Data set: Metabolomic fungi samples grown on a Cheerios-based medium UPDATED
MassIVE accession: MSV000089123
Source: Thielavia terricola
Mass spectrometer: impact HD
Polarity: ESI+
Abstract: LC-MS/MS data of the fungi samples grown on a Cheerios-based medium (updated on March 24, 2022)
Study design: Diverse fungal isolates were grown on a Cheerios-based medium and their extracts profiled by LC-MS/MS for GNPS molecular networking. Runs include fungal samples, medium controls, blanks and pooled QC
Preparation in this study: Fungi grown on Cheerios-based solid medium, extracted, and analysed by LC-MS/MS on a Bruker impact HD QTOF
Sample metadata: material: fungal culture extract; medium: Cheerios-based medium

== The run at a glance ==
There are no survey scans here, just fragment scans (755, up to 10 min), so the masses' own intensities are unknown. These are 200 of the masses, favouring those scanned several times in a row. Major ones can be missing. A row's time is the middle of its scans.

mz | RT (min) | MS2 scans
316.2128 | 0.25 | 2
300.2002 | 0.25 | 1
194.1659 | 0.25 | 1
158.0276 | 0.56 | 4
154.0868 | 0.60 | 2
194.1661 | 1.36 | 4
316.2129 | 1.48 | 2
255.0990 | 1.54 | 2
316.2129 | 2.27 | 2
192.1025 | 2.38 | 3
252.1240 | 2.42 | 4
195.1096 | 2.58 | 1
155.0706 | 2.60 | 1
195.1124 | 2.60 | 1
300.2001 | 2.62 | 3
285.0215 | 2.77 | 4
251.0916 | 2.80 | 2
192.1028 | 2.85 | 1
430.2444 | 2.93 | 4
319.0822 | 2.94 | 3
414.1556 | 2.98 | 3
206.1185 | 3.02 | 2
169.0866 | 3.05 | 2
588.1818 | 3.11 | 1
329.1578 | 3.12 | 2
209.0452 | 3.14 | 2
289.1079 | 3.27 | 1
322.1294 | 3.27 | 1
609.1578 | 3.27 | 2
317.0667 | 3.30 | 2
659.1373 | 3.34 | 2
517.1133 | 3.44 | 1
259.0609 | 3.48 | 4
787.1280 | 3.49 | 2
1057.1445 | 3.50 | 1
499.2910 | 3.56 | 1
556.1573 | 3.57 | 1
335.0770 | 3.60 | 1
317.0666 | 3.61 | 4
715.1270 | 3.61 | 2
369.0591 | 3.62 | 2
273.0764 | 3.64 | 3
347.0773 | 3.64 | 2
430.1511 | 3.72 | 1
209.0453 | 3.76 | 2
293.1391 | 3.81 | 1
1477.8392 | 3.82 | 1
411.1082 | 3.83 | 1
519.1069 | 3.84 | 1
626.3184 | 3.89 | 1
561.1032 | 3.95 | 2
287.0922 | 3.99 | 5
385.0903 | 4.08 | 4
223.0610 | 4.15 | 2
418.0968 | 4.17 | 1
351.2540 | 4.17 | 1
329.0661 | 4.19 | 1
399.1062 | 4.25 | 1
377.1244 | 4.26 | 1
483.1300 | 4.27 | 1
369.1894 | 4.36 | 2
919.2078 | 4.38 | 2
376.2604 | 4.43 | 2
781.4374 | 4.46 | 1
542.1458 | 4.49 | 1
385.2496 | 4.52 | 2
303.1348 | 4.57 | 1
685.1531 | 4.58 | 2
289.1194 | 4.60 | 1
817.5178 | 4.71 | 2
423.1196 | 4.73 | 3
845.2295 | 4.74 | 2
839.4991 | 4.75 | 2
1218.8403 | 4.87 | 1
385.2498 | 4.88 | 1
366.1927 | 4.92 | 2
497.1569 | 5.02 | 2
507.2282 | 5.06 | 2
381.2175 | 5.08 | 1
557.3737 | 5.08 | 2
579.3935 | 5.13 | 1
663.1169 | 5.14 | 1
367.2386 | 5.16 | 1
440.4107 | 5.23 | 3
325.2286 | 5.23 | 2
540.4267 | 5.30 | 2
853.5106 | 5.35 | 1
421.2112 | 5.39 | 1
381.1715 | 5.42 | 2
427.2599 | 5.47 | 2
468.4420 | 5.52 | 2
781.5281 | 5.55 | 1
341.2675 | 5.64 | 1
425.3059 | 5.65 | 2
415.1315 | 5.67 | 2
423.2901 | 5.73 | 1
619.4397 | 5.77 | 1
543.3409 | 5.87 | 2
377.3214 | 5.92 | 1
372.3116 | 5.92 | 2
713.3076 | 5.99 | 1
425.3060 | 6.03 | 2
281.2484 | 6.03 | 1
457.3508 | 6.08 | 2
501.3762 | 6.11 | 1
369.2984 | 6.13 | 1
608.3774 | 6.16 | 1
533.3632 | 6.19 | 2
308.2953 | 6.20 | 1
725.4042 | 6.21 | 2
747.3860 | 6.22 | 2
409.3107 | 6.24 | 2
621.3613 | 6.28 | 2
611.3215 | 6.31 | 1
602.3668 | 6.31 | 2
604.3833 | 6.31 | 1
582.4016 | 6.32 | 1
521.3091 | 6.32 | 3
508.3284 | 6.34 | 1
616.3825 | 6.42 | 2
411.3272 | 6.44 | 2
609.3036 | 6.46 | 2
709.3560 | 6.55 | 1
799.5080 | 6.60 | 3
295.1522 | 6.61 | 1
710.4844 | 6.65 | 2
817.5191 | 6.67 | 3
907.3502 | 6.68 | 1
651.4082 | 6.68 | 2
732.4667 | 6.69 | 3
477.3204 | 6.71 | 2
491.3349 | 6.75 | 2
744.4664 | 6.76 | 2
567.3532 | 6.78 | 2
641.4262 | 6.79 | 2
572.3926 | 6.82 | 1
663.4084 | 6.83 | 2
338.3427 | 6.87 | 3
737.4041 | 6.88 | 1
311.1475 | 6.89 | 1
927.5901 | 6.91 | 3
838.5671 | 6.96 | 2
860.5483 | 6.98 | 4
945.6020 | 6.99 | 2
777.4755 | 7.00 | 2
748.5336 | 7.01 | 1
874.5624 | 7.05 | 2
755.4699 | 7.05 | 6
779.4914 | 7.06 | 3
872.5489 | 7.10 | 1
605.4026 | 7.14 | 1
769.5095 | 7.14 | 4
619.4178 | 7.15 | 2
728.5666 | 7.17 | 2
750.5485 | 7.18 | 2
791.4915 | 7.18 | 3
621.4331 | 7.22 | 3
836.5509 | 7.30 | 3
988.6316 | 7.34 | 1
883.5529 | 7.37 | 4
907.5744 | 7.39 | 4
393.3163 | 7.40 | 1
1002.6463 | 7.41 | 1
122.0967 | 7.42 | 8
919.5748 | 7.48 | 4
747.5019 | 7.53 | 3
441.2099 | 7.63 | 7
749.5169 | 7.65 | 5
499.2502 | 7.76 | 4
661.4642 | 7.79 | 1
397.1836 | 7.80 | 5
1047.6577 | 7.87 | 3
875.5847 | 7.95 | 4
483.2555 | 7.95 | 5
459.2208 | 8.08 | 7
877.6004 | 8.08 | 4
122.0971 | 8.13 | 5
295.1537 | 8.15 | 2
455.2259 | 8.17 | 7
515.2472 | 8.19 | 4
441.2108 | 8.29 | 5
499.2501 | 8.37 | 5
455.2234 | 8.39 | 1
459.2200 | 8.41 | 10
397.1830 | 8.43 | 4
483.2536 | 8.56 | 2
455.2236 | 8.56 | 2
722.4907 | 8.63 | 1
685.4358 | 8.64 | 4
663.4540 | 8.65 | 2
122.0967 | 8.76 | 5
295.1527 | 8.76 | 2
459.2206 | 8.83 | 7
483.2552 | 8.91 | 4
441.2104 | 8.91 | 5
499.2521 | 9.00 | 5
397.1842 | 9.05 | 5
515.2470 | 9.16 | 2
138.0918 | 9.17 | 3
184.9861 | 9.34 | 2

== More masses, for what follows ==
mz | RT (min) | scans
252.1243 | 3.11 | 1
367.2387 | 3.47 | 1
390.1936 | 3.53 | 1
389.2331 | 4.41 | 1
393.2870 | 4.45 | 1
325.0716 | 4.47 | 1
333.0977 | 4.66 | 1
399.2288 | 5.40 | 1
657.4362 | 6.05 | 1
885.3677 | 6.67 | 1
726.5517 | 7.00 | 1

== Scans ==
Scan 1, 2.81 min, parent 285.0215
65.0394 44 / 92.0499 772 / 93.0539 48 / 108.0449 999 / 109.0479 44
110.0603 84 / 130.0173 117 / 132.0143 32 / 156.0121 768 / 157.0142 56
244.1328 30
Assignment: [M+H]+ of Sulfachloropyridazine (C10H9ClN4O2S); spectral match. c1(NS(=O)(=O)c2ccc(N)cc2)ccc(Cl)nn1 A positional isomer or stereoisomer could give the same spectrum. Compound class: Benzenoids > Benzene and substituted derivatives.
Peaks:
- 65.0394: C5H5+
- 92.0499: C6H6N+ (loss of C4H4ClN3O2S)
- 108.0449: C6H6NO+ (loss of C4H4ClN3OS)
- 110.0603: C6H8NO+ (loss of C4H2ClN3OS)
- 130.0173: C4H5ClN3+ (loss of C6H5NO2S)
- 156.0121: C6H6NO2S+ (loss of C4H4ClN3)

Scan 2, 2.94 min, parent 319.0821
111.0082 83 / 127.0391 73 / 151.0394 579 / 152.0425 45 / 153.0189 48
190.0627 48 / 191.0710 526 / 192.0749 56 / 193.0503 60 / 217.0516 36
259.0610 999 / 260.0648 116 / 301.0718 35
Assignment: [M+H]+ of Octoketide 4b (C16H14O7); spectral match. Oc1cc(=O)cc(CC2(O)CC(=O)c3c(C)cc(O)cc3O2)o1. (Organoheterocyclic compounds > Benzopyrans).
Peaks:
- 111.0082: C5H3O3+
- 127.0391: C6H7O3+ (loss of C10H8O4)
- 151.0394: C8H7O3+ (loss of C8H8O4)
- 153.0189: C7H5O4+ (loss of C9H10O3)
- 191.0710: C11H11O3+ (loss of C5H4O4)
- 193.0503: C10H9O4+ (loss of C6H6O3)
- 259.0610: C14H11O5+ (loss of C2H4O2)
- 301.0718: C16H13O6+ (loss of H2O)

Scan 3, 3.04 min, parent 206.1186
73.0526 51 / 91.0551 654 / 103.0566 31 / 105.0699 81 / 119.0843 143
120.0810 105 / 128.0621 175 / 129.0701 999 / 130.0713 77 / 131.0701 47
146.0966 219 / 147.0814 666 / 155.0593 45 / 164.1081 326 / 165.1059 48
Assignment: [M+H]+ of C12H15NO2; best candidate, uncertain: N-(3-oxo-1-phenylbutan-2-yl)acetamide, CC(=O)NC(Cc1ccccc1)C(C)=O. Estimated probability 0.61. Likely class: Benzene and substituted derivatives.
Peaks:
- 91.0551: C7H7+ (loss of C5H9NO2)
- 105.0699: C8H9+ (loss of C4H7NO2)
- 120.0810: C8H10N+ (loss of C4H6O2)
- 128.0621: C10H8+•
- 129.0701: C10H9+ (loss of C2H7NO2)
- 146.0966: C10H12N+ (loss of C2H4O2)
- 147.0814: C10H11O+ (loss of C2H5NO)
- 164.1081: C10H14NO+ (loss of C2H2O)
Ranked candidates for C12H15NO2 [M+H]+:
- 61% N-(3-oxo-1-phenylbutan-2-yl)acetamide, CC(=O)NC(Cc1ccccc1)C(C)=O
- 39% not listed

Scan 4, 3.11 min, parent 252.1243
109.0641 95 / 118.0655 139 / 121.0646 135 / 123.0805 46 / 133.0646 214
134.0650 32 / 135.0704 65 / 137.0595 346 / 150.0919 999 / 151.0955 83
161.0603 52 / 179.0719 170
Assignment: [M+H]+ of C13H17NO4, probably 3-(4-methoxyphenyl)-2-(propanoylamino)propanoic acid, CCC(=O)NC(Cc1ccc(OC)cc1)C(=O)O. Estimated probability 0.71. Likely class: Carboxylic acids and derivatives.
Peaks:
- 118.0655: C8H8N+ (loss of C5H10O4)
- 121.0646: C8H9O+ methoxybenzyl
- 123.0805: C8H11O+ (loss of C5H7NO3)
- 133.0646: C9H9O+ (loss of C4H9NO3)
- 137.0595: C8H9O2+ (loss of C5H9NO2)
- 150.0919: C9H12NO+ (loss of C4H6O3)
- 161.0603: C10H9O2+ (loss of C3H9NO2)
- 179.0719: C10H11O3+ (loss of C3H7NO)
Ranked candidates for C13H17NO4 [M+H]+:
- 71% 3-(4-methoxyphenyl)-2-(propanoylamino)propanoic acid, CCC(=O)NC(Cc1ccc(OC)cc1)C(=O)O
- 29% not listed

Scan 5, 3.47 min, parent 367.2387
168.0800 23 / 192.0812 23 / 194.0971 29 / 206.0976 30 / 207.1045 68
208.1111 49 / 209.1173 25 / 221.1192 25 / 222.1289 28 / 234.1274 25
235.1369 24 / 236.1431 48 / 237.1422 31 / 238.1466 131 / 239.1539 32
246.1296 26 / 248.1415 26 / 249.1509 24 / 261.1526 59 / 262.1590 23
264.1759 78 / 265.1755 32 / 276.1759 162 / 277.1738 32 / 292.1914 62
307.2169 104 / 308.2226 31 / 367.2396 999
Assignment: [M+H]+ of Fumigaclavine C (C23H30N2O2); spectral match. C=CC(C)(C)c1[nH]c2cccc3c2c1CC1C3C(OC(C)=O)C(C)CN1C Isomers are not excluded. Class: Alkaloids and derivatives / Ergoline and derivatives.
Peaks:
- 192.0812: C14H10N+ (loss of C9H21NO2)
- 194.0971: C14H12N+ (loss of C9H19NO2)
- 206.0976: C15H12N+ (loss of C8H19NO2)
- 207.1045: C15H13N+•
- 222.1289: C16H16N+ (loss of C7H15NO2)
- 235.1369: C17H17N+•
- 238.1466: C16H18N2+•
- 261.1526: C19H19N+•
- 264.1759: C19H22N+ (loss of C4H9NO2)
- 276.1759: C20H22N+ (loss of C3H9NO2)
- 367.2396: C23H31N2O2+ precursor

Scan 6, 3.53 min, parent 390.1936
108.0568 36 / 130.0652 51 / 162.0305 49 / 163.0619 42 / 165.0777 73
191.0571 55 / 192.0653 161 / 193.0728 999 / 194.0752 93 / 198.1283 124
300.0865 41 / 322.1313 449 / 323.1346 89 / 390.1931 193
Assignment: Level 2: Roquefortine C | C22H23N5O2 | [M+H]+ | C=CC(C)(C)C12CC3C(O)=NC(=Cc4cnc[nH]4)C(=O)N3C1Nc1ccccc12. Belongs to Indoles and derivatives.
Peaks:
- 108.0568: C5H6N3+
- 130.0652: C9H8N+
- 162.0305: C7H4N3O2+
- 163.0619: C7H7N4O+
- 165.0777: C7H9N4O+
- 191.0571: C8H7N4O2+ (loss of C14H17N)
- 192.0653: C8H8N4O2+•
- 193.0728: C8H9N4O2+ (loss of C14H15N)
- 198.1283: C14H16N+ (loss of C8H8N4O2)
- 322.1313: C17H16N5O2+ (loss of C5H8)
- 390.1931: C22H24N5O2+ precursor

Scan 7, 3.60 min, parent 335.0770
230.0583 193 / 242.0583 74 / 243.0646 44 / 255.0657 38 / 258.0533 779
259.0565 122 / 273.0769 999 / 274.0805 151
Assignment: [M+H]+ of C16H14O8; a weak lead is COc1cc(O)cc(C(=O)O)c1Oc1cc(C)cc(O)c1C(=O)O or something close to it. Estimated probability 0.51. Likely class: Benzene and substituted derivatives.
Peaks:
- 230.0583: C13H10O4+•
- 258.0533: C14H10O5+•
- 273.0769: C15H13O5+ (loss of CH2O3)
Ranked candidates for C16H14O8 [M+H]+:
- 24% COc1cc(O)cc(C(=O)O)c1Oc1cc(C)cc(O)c1C(=O)O
- 10% Barceloneic acid B, COc1cc(O)c(Oc2cc(C)cc(O)c2C(=O)O)c(C(=O)O)c1
- 66% not listed

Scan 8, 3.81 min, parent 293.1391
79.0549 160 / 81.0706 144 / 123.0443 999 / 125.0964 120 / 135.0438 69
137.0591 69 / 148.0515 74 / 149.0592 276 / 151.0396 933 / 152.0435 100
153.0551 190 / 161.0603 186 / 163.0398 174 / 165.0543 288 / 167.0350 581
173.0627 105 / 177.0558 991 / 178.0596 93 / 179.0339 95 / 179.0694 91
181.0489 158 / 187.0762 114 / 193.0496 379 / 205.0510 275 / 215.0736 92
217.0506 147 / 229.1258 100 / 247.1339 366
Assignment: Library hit: curvularin; C16H20O5; [M+H]+; CC1CCCCCC(=O)c2c(O)cc(O)cc2CC(=O)O1. (Phenylpropanoids and polyketides > Macrolides and analogues).
Peaks:
- 79.0549: C6H7+
- 81.0706: C6H9+
- 125.0964: C8H13O+ (loss of C8H8O4)
- 135.0438: C8H7O2+ (loss of C8H14O3)
- 151.0396: C8H7O3+ (loss of C8H14O2)
- 153.0551: C8H9O3+ (loss of C8H12O2)
- 161.0603: C10H9O2+ (loss of C6H12O3)
- 163.0398: C9H7O3+ (loss of C7H14O2)
- 165.0543: C9H9O3+ (loss of C7H12O2)
- 167.0350: C8H7O4+ (loss of C8H14O)
- 177.0558: C10H9O3+ (loss of C6H12O2)
- 179.0339: C9H7O4+ (loss of C7H14O)
- 187.0762: C12H11O2+ (loss of C4H10O3)
- 193.0496: C10H9O4+ (loss of C6H12O)
- 205.0510: C11H9O4+ (loss of C5H12O)
- 247.1339: C15H19O3+ (loss of CH2O2)

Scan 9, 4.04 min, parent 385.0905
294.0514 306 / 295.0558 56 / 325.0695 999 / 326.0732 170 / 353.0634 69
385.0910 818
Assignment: [M+Na]+, C18H18O8, COC(=O)c1cc(O)cc(OC)c1Oc1cc(C)cc(O)c1C(=O)OC, methyl asterrate [level 2] Isomers are not excluded. Class: Benzene and substituted derivatives.
Peaks:
- 294.0514: C15H11NaO5+•
- 325.0695: C16H14NaO6+ (loss of C2H4O2)
- 385.0910: C18H18NaO8+ precursor

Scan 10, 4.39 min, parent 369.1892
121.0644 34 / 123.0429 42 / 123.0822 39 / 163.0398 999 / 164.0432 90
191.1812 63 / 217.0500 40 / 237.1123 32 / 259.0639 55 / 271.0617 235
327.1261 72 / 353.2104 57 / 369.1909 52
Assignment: [M+Na]+ of C17H30O7; a weak lead is 3-Hydroxytetradecane-1,3,4-tricarboxylate, CCCCCCCCCCC(C(=O)O)C(O)(CCC(=O)O)C(=O)O or something close to it. A better scan would help confirm this. Estimated probability 0.55.
Peaks:
- 163.0398: C9H7O3+
- 369.1909: C17H30NaO7+ precursor
Ranked candidates for C17H30O7 [M+Na]+:
- 27% 3-Hydroxytetradecane-1,3,4-tricarboxylate, CCCCCCCCCCC(C(=O)O)C(O)(CCC(=O)O)C(=O)O
- 9% 2-hydroxytetradecane-1,2,3-tricarboxylic acid, CCCCCCCCCCCC(C(=O)O)C(O)(CC(=O)O)C(=O)O
- 64% not listed

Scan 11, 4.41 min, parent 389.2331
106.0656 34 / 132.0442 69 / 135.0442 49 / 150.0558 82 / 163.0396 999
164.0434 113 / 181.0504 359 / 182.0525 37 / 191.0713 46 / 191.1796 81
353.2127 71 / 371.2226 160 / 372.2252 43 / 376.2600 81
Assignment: [M+H]+ of C23H32O5; a weak lead is Mer-NF5003E, CC1CCC2C(C)(C)C(O)CCC2(C)C12Cc1c(O)cc(CO)c(C=O)c1O2 or something close to it. Estimated probability 0.61.
Peaks:
- 135.0442: C8H7O2+
- 163.0396: C9H7O3+
- 181.0504: C9H9O4+
- 191.0713: C11H11O3+ (loss of C12H22O2)
- 191.1796: C14H23+ (loss of C9H10O5)
- 353.2127: C23H29O3+ (loss of 2 H2O)
- 371.2226: C23H31O4+ (loss of H2O)
Ranked candidates for C23H32O5 [M+H]+:
- 35% Mer-NF5003E, CC1CCC2C(C)(C)C(O)CCC2(C)C12Cc1c(O)cc(CO)c(C=O)c1O2
- 19% Myrothecisin D, CC1CCC2C(=CCC(O)C2(C)C)C1(C)Cc1c(O)cc(CO)c(C=O)c1O
- 13% CC1CCC2C(C)(C)C(O)CCC2(C)C12Cc1c(cc(CO)c(C=O)c1O)O2
- 33% not listed

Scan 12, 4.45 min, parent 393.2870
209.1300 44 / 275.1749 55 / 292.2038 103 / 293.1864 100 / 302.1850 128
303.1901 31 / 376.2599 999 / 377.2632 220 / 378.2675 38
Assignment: [M+NH4]+ of C21H33N3O3; best candidate, uncertain: CC(C)(C)C(=O)Nc1cc(NC(=O)C(C)(C)C)cc(NC(=O)C(C)(C)C)c1. Estimated probability 0.66. Likely class: Benzene and substituted derivatives.
Peaks:
- 209.1300: C11H17N2O2+ (loss of C10H20N2O)
- 292.2038: C16H26N3O2+ (loss of C5H11NO)
- 293.1864: C16H25N2O3+ (loss of C5H12N2)
- 376.2599: C21H34N3O3+ (loss of NH3)
Ranked candidates for C21H33N3O3 [M+NH4]+:
- 66% CC(C)(C)C(=O)Nc1cc(NC(=O)C(C)(C)C)cc(NC(=O)C(C)(C)C)c1
- 5% N-[3,5-bis(2-methylbutanoylamino)phenyl]-2-methylbutanamide, CCC(C)C(=O)Nc1cc(NC(=O)C(C)CC)cc(NC(=O)C(C)CC)c1
- 29% not listed

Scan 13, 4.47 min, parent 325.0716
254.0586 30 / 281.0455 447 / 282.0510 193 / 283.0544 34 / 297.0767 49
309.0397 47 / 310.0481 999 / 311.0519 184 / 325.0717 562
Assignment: Neutral formula C18H12O6 ([M+H]+); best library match Sterigmatocystin, SMILES COc1cc2c(c3oc4cccc(O)c4c(=O)c13)C1C=COC1O2. Compound class: Phenylpropanoids and polyketides > Sterigmatocystins.
Peaks:
- 281.0455: C16H9O5+ (loss of C2H4O)
- 297.0767: C17H13O5+ (loss of CO)
- 309.0397: C17H9O6+ (loss of CH4)
- 310.0481: C17H10O6+•
- 325.0717: C18H13O6+ precursor

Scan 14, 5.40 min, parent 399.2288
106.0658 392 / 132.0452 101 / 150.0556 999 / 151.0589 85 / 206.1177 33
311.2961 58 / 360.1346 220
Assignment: [M+H]+ of C23H30N2O4; a weak lead is CCCCOC(=O)Nc1ccc(Cc2ccc(NC(=O)OCCCC)cc2)cc1 or something close to it. Estimated probability 0.50. Likely class: Benzene and substituted derivatives.
Peaks:
- 106.0658: C7H8N+
- 132.0452: C8H6NO+
- 150.0556: C8H8NO2+
Ranked candidates for C23H30N2O4 [M+H]+:
- 20% CCCCOC(=O)Nc1ccc(Cc2ccc(NC(=O)OCCCC)cc2)cc1
- 19% CC(C)COC(=O)Nc1ccc(Cc2ccc(NC(=O)OCC(C)C)cc2)cc1
- 61% not listed

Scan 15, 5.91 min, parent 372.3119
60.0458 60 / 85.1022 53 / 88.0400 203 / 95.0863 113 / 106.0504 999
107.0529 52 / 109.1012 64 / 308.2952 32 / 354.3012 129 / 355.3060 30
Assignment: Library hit: Ser-C18:0; C21H41NO4; [M+H]+; CCCCCCCCCCCCCCCCCC(=O)NC(CO)C(=O)O. The spectrum does not place double bonds or branches.
Peaks:
- 85.1022: C6H13+
- 88.0400: C3H6NO2+
- 95.0863: C7H11+
- 106.0504: C3H8NO3+
- 109.1012: C8H13+
- 308.2952: C20H38NO+ (loss of CH2O2 + H2O)
- 354.3012: C21H40NO3+ (loss of H2O)

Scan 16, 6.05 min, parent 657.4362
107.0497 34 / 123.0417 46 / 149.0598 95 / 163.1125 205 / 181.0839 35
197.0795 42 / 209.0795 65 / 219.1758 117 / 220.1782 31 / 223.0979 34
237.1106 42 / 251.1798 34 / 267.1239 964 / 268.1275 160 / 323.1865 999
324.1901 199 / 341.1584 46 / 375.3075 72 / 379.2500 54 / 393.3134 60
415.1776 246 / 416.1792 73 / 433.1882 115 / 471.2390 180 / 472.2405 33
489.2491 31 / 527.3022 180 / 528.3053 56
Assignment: [M+H]+ of C39H60O8; best candidate, uncertain: CC(C)(C)c1cc(CCC(=O)OCC(CO)(CO)COC(=O)CCc2cc(C(C)(C)C)c(O)c(C(C)(C)C)c2)cc(C(C)(C)C)c1O. Estimated probability 0.63. Likely class: Benzene and substituted derivatives.
Peaks:
- 149.0598: C9H9O2+
- 163.1125: C11H15O+
- 219.1758: C15H23O+
- 267.1239: C14H19O5+
- 323.1865: C18H27O5+
- 379.2500: C22H35O5+
- 415.1776: C23H27O7+
- 433.1882: C23H29O8+
- 471.2390: C27H35O7+ (loss of C12H26O)
- 527.3022: C31H43O7+ (loss of C8H18O)
Ranked candidates for C39H60O8 [M+H]+:
- 63% CC(C)(C)c1cc(CCC(=O)OCC(CO)(CO)COC(=O)CCc2cc(C(C)(C)C)c(O)c(C(C)(C)C)c2)cc(C(C)(C)C)c1O
- 7% CC(C)(C)c1cc(CCC(=O)OCC(C)(COC(=O)CCc2cc(C(C)(C)C)c(O)c(C(C)(C)C)c2)C(O)O)cc(C(C)(C)C)c1O
- 30% not listed

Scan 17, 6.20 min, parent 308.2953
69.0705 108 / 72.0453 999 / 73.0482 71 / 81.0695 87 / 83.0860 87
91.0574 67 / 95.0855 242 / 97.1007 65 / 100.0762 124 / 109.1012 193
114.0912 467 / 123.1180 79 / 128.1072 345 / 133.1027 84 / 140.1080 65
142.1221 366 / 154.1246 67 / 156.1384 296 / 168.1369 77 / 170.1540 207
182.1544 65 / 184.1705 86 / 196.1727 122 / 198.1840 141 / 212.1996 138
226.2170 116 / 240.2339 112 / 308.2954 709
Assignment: Tentatively the lipid FA 18:2 amide of dimethylamine (C20H37NO, [M+H]+). Estimated probability 0.60.
Peaks:
- 69.0705: C5H9+
- 72.0453: C3H6NO+
- 81.0695: C6H9+
- 83.0860: C6H11+
- 95.0855: C7H11+
- 97.1007: C7H13+
- 100.0762: C5H10NO+
- 109.1012: C8H13+ (loss of C12H25NO)
- 114.0912: C6H12NO+ (loss of C14H26)
- 123.1180: C9H15+ (loss of C11H23NO)
- 128.1072: C7H14NO+ (loss of C13H24)
- 140.1080: C8H14NO+ (loss of C12H24)
- 156.1384: C9H18NO+ (loss of C11H20)
- 170.1540: C10H20NO+ (loss of C10H18)
- 182.1544: C11H20NO+ (loss of C9H18)
- 184.1705: C11H22NO+ (loss of C9H16)
- 226.2170: C14H28NO+ (loss of C6H10)
- 240.2339: C15H30NO+ (loss of C5H8)
- 308.2954: C20H38NO+ precursor

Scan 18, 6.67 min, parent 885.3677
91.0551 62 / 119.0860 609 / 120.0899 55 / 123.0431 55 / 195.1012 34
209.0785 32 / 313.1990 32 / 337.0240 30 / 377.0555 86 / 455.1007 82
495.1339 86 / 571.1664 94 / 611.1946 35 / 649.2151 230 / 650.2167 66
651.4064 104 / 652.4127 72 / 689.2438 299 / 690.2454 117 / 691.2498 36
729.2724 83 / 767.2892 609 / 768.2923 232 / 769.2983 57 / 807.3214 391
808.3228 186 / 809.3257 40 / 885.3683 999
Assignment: [M+H]+ of C53H58O8P2; best candidate, uncertain: CC(C)(c1ccccc1)c1ccc(OP2(=O)OCC3(CO2)COP(=O)(Oc2ccc(C(C)(C)c4ccccc4)cc2C(C)(C)c2ccccc2)OC3)c(C(C)(C)c2ccccc2)c1. Estimated probability 0.54.
Peaks:
- 91.0551: C7H7+
- 119.0860: C9H11+
- 337.0240: C11H15O8P2+
- 377.0555: C14H19O8P2+
- 495.1339: C23H29O8P2+
- 571.1664: C29H33O8P2+
- 689.2438: C38H43O8P2+ (loss of C15H16)
- 885.3683: C53H59O8P2+ precursor
Ranked candidates for C53H58O8P2 [M+H]+:
- 54% CC(C)(c1ccccc1)c1ccc(OP2(=O)OCC3(CO2)COP(=O)(Oc2ccc(C(C)(C)c4ccccc4)cc2C(C)(C)c2ccccc2)OC3)c(C(C)(C)c2ccccc2)c1
- 46% not listed

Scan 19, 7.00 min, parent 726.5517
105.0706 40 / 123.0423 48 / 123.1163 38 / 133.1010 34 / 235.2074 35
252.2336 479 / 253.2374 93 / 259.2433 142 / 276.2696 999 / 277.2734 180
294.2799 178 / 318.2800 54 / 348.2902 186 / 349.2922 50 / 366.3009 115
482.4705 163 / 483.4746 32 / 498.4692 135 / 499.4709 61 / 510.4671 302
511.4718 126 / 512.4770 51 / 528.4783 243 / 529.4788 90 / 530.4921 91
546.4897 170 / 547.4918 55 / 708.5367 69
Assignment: Lipid HexCer 35:3;O3 (C41H75NO9, [M+H]+); chains and positions are not fixed. Estimated probability 0.90.
Peaks:
- 105.0706: C8H9+
- 252.2336: C16H30NO+
- 259.2433: C19H31+
- 276.2696: C19H34N+
- 294.2799: C19H36NO+
- 318.2800: C21H36NO+
- 348.2902: C22H38NO2+
- 366.3009: C22H40NO3+
- 498.4692: C34H60NO+
- 528.4783: C35H62NO2+ (loss of C6H14O7)
- 546.4897: C35H64NO3+ (loss of C6H12O6)

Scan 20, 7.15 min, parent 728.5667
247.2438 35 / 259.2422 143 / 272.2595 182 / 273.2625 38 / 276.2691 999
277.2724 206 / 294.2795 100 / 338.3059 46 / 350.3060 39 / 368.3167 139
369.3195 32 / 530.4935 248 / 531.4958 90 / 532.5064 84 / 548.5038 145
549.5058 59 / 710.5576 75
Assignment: Lipid HexCer 35:2;O3 (C41H77NO9, [M+H]+); chains and positions are not fixed. Estimated probability 0.96.
Peaks:
- 259.2422: C19H31+
- 272.2595: C16H34NO2+
- 276.2691: C19H34N+
- 294.2795: C19H36NO+
- 338.3059: C21H40NO2+
- 368.3167: C22H42NO3+
- 710.5576: C41H76NO8+ (loss of H2O)

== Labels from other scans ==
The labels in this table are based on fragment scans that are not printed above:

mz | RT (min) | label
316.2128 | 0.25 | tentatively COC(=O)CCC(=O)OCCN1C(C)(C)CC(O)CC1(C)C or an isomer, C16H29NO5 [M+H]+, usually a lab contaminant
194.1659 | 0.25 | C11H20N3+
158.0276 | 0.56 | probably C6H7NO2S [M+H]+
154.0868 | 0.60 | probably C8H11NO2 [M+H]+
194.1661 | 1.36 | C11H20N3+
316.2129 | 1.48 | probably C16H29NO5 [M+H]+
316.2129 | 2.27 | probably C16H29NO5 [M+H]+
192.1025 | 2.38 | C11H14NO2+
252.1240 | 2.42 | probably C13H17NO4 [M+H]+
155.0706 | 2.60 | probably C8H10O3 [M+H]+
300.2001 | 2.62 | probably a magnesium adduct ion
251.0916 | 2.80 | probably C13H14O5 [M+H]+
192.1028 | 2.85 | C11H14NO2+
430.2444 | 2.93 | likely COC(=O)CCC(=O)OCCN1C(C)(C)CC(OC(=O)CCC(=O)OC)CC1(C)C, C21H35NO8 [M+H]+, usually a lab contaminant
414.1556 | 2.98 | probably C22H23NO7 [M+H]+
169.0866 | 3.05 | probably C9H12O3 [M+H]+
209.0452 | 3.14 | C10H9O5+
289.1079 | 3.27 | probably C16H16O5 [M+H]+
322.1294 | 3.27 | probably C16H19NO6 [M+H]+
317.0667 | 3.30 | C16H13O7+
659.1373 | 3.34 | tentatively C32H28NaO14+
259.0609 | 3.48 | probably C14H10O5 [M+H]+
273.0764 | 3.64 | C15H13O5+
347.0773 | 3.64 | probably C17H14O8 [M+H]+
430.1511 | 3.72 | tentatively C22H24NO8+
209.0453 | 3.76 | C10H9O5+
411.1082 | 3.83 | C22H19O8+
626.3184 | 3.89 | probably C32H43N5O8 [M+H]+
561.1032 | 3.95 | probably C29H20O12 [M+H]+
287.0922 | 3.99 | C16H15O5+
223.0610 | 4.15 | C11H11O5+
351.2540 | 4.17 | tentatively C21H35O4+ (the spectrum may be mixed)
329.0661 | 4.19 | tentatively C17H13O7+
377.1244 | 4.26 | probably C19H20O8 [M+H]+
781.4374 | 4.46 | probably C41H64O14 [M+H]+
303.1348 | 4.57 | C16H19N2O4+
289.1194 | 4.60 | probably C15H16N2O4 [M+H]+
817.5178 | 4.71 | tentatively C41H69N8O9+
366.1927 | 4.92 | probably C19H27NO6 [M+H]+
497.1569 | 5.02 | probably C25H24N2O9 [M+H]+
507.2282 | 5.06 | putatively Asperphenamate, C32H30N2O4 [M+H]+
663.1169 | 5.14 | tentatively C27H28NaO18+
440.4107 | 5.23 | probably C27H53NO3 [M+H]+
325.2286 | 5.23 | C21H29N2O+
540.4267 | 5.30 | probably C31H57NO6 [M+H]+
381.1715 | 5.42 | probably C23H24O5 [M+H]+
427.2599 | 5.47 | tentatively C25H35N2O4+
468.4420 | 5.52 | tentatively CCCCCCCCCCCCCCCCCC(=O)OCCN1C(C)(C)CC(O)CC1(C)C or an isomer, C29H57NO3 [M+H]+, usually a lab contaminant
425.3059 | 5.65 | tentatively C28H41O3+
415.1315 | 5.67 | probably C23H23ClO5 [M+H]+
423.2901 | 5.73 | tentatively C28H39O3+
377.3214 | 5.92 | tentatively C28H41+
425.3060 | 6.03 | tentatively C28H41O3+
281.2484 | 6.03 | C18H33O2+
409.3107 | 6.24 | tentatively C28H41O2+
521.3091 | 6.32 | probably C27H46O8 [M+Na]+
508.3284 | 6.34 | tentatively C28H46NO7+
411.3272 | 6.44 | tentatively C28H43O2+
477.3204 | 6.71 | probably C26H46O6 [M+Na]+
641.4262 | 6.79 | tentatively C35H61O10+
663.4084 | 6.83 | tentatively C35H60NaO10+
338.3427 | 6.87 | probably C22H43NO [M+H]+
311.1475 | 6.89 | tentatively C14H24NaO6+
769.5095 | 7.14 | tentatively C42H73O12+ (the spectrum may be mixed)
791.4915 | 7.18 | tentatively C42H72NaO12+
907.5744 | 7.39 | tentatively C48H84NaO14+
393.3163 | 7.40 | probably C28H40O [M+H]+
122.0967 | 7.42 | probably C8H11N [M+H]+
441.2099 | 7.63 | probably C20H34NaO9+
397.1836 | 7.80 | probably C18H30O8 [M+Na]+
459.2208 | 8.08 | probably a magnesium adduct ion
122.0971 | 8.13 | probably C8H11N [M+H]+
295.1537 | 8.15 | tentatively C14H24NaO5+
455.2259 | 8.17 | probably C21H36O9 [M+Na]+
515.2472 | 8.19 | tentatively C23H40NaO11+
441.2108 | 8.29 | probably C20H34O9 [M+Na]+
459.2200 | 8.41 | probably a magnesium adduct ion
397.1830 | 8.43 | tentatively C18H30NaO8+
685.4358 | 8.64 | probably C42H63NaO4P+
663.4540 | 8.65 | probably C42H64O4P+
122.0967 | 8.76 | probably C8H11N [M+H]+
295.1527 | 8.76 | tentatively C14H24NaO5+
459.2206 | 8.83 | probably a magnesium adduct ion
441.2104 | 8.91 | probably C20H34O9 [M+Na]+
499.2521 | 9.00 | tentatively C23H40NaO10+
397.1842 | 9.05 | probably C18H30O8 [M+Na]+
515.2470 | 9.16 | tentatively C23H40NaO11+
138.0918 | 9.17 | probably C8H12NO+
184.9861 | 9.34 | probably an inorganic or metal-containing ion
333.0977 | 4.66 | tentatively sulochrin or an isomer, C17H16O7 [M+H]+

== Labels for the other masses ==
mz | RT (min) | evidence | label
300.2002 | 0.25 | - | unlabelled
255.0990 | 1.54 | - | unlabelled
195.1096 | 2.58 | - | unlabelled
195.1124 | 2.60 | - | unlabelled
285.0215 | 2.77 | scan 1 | putatively Sulfachloropyridazine, C10H9ClN4O2S [M+H]+, often an added standard
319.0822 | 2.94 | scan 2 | putatively Octoketide 4b, C16H14O7 [M+H]+
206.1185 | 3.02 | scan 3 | tentatively N-(3-oxo-1-phenylbutan-2-yl)acetamide, C12H15NO2 [M+H]+
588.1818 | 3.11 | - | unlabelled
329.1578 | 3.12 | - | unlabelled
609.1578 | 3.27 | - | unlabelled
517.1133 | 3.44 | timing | probably [2M+H]+ of the molecule that gives 259.0609 (C14H10O5)
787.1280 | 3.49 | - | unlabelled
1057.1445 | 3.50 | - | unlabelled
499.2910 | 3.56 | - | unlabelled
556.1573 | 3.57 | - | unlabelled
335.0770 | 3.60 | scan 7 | tentatively COc1cc(O)cc(C(=O)O)c1Oc1cc(C)cc(O)c1C(=O)O or an isomer, C16H14O8 [M+H]+
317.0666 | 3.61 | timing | probably [M+H-H2O]+ of the molecule that gives 335.0770 (tentatively COc1cc(O)cc(C(=O)O)c1Oc1cc(C)cc(O)c1C(=O)O or an isomer)
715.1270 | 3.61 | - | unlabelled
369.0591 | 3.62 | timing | probably [M+Na]+ of the molecule that gives 347.0773 (C17H14O8)
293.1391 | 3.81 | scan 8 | putatively curvularin, C16H20O5 [M+H]+
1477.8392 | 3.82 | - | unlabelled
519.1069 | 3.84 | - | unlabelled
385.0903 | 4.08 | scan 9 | putatively methyl asterrate, C18H18O8 [M+Na]+
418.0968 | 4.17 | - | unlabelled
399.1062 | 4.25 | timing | probably [M+Na]+ of the molecule that gives 377.1244 (C19H20O8)
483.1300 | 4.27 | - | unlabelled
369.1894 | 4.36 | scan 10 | tentatively 3-Hydroxytetradecane-1,3,4-tricarboxylate or an isomer, C17H30O7 [M+Na]+
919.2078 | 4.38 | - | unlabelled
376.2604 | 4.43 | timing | probably [M+H]+ of the molecule that gives 393.2870 (C21H33N3O3), usually a lab contaminant
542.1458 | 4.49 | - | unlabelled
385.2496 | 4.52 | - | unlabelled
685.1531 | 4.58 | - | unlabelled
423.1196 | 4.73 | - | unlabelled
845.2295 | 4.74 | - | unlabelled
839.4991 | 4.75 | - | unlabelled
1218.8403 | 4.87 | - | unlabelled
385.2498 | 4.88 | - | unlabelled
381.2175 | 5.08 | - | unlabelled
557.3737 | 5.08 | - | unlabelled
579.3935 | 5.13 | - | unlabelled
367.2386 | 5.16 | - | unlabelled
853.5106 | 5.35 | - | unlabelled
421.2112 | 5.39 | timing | probably [M+Na]+ of the molecule that gives 399.2288 (tentatively CCCCOC(=O)Nc1ccc(Cc2ccc(NC(=O)OCCCC)cc2)cc1 or an isomer), usually a lab contaminant
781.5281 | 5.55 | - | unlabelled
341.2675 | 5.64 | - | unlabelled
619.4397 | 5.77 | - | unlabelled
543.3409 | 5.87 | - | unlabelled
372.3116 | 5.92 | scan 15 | putatively Ser-C18:0 or an isomer, C21H41NO4 [M+H]+
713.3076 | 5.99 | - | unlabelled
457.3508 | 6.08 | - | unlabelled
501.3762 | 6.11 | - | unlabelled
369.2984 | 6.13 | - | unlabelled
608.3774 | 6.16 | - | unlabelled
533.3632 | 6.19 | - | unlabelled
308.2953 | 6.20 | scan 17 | tentatively FA 18:2 amide of dimethylamine, C20H37NO [M+H]+
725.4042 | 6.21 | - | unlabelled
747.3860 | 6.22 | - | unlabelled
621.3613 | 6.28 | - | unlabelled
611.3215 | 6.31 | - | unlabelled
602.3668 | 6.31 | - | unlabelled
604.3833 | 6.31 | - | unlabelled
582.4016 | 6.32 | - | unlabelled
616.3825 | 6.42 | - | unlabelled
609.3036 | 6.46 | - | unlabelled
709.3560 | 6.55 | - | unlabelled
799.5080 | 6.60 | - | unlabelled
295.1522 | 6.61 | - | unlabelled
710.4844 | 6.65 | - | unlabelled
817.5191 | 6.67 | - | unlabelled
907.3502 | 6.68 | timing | probably [M+Na]+ of the molecule that gives 885.3677 (C53H58O8P2), usually a lab contaminant
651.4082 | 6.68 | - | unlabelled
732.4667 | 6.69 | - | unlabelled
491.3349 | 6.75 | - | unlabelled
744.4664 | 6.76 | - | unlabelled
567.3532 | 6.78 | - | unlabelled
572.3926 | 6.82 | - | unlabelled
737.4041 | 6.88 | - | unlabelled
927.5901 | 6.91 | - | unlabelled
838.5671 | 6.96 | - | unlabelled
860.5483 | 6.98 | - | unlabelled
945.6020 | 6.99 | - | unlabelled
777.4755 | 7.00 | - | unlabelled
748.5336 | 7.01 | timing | probably [M+Na]+ of the molecule that gives 726.5517 (HexCer 35:3;O3)
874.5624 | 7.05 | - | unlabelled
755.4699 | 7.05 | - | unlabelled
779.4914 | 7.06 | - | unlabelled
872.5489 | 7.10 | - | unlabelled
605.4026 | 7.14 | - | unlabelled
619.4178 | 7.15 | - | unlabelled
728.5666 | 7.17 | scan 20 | HexCer 35:2;O3, C41H77NO9 [M+H]+
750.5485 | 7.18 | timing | probably [M+Na]+ of the molecule that gives 728.5666 (HexCer 35:2;O3)
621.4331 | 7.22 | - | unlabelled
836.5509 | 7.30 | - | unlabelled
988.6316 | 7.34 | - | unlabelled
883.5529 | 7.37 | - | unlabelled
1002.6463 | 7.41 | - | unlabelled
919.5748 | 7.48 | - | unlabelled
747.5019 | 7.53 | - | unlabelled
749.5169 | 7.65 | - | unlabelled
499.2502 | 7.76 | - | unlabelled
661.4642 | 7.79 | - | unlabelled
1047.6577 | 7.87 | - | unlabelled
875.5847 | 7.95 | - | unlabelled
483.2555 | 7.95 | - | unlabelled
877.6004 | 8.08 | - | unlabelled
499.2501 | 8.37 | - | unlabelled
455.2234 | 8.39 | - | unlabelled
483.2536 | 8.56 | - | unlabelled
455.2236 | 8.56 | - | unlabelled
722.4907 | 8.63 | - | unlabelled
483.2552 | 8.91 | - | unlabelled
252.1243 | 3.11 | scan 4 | likely 3-(4-methoxyphenyl)-2-(propanoylamino)propanoic acid, C13H17NO4 [M+H]+
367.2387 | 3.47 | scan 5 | putatively Fumigaclavine C, C23H30N2O2 [M+H]+
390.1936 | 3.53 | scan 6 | putatively Roquefortine C, C22H23N5O2 [M+H]+
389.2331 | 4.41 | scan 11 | tentatively Mer-NF5003E or an isomer, C23H32O5 [M+H]+
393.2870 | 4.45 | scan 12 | tentatively CC(C)(C)C(=O)Nc1cc(NC(=O)C(C)(C)C)cc(NC(=O)C(C)(C)C)c1, C21H33N3O3 [M+NH4]+, usually a lab contaminant
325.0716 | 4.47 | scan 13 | putatively Sterigmatocystin, C18H12O6 [M+H]+
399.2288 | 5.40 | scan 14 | tentatively CCCCOC(=O)Nc1ccc(Cc2ccc(NC(=O)OCCCC)cc2)cc1 or an isomer, C23H30N2O4 [M+H]+, usually a lab contaminant
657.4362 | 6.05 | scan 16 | tentatively CC(C)(C)c1cc(CCC(=O)OCC(CO)(CO)COC(=O)CCc2cc(C(C)(C)C)c(O)c(C(C)(C)C)c2)cc(C(C)(C)C)c1O, C39H60O8 [M+H]+, usually a lab contaminant
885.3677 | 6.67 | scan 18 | tentatively CC(C)(c1ccccc1)c1ccc(OP2(=O)OCC3(CO2)COP(=O)(Oc2ccc(C(C)(C)c4ccccc4)cc2C(C)(C)c2ccccc2)OC3)c(C(C)(C)c2ccccc2)c1, C53H58O8P2 [M+H]+, usually a lab contaminant
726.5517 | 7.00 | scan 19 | HexCer 35:3;O3, C41H75NO9 [M+H]+

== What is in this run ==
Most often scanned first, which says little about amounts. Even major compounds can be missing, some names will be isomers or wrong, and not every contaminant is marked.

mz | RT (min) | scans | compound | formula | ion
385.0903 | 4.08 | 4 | putatively methyl asterrate | C18H18O8 | [M+Na]+
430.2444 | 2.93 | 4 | likely COC(=O)CCC(=O)OCCN1C(C)(C)CC(OC(=O)CCC(=O)OC)CC1(C)C, usually a lab contaminant | C21H35NO8 | [M+H]+
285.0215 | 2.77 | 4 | putatively Sulfachloropyridazine, often an added standard | C10H9ClN4O2S | [M+H]+
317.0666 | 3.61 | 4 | tentatively COc1cc(O)cc(C(=O)O)c1Oc1cc(C)cc(O)c1C(=O)O or an isomer | C16H14O8 | probably [M+H-H2O]+
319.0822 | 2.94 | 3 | putatively Octoketide 4b | C16H14O7 | [M+H]+
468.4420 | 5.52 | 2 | tentatively CCCCCCCCCCCCCCCCCC(=O)OCCN1C(C)(C)CC(O)CC1(C)C or an isomer, usually a lab contaminant | C29H57NO3 | [M+H]+
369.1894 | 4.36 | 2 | tentatively 3-Hydroxytetradecane-1,3,4-tricarboxylate or an isomer | C17H30O7 | [M+Na]+
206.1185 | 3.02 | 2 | tentatively N-(3-oxo-1-phenylbutan-2-yl)acetamide | C12H15NO2 | [M+H]+
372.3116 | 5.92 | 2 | putatively Ser-C18:0 or an isomer | C21H41NO4 | [M+H]+
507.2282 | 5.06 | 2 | putatively Asperphenamate | C32H30N2O4 | [M+H]+
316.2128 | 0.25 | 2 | tentatively COC(=O)CCC(=O)OCCN1C(C)(C)CC(O)CC1(C)C or an isomer, usually a lab contaminant | C16H29NO5 | [M+H]+
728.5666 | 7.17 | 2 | HexCer 35:2;O3 | C41H77NO9 | [M+H]+
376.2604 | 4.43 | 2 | tentatively CC(C)(C)C(=O)Nc1cc(NC(=O)C(C)(C)C)cc(NC(=O)C(C)(C)C)c1, usually a lab contaminant | C21H33N3O3 | probably [M+H]+
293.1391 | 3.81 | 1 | putatively curvularin | C16H20O5 | [M+H]+
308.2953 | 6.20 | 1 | tentatively FA 18:2 amide of dimethylamine | C20H37NO | [M+H]+
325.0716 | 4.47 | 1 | putatively Sterigmatocystin | C18H12O6 | [M+H]+
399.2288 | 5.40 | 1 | tentatively CCCCOC(=O)Nc1ccc(Cc2ccc(NC(=O)OCCCC)cc2)cc1 or an isomer, usually a lab contaminant | C23H30N2O4 | [M+H]+
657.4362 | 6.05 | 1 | tentatively CC(C)(C)c1cc(CCC(=O)OCC(CO)(CO)COC(=O)CCc2cc(C(C)(C)C)c(O)c(C(C)(C)C)c2)cc(C(C)(C)C)c1O, usually a lab contaminant | C39H60O8 | [M+H]+
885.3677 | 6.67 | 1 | tentatively CC(C)(c1ccccc1)c1ccc(OP2(=O)OCC3(CO2)COP(=O)(Oc2ccc(C(C)(C)c4ccccc4)cc2C(C)(C)c2ccccc2)OC3)c(C(C)(C)c2ccccc2)c1, usually a lab contaminant | C53H58O8P2 | [M+H]+
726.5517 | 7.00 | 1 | HexCer 35:3;O3 | C41H75NO9 | [M+H]+
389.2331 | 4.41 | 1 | tentatively Mer-NF5003E or an isomer | C23H32O5 | [M+H]+
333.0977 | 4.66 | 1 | tentatively sulochrin or an isomer | C17H16O7 | [M+H]+
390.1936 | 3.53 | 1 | putatively Roquefortine C | C22H23N5O2 | [M+H]+
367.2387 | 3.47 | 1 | putatively Fumigaclavine C | C23H30N2O2 | [M+H]+
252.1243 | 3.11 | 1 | likely 3-(4-methoxyphenyl)-2-(propanoylamino)propanoic acid | C13H17NO4 | [M+H]+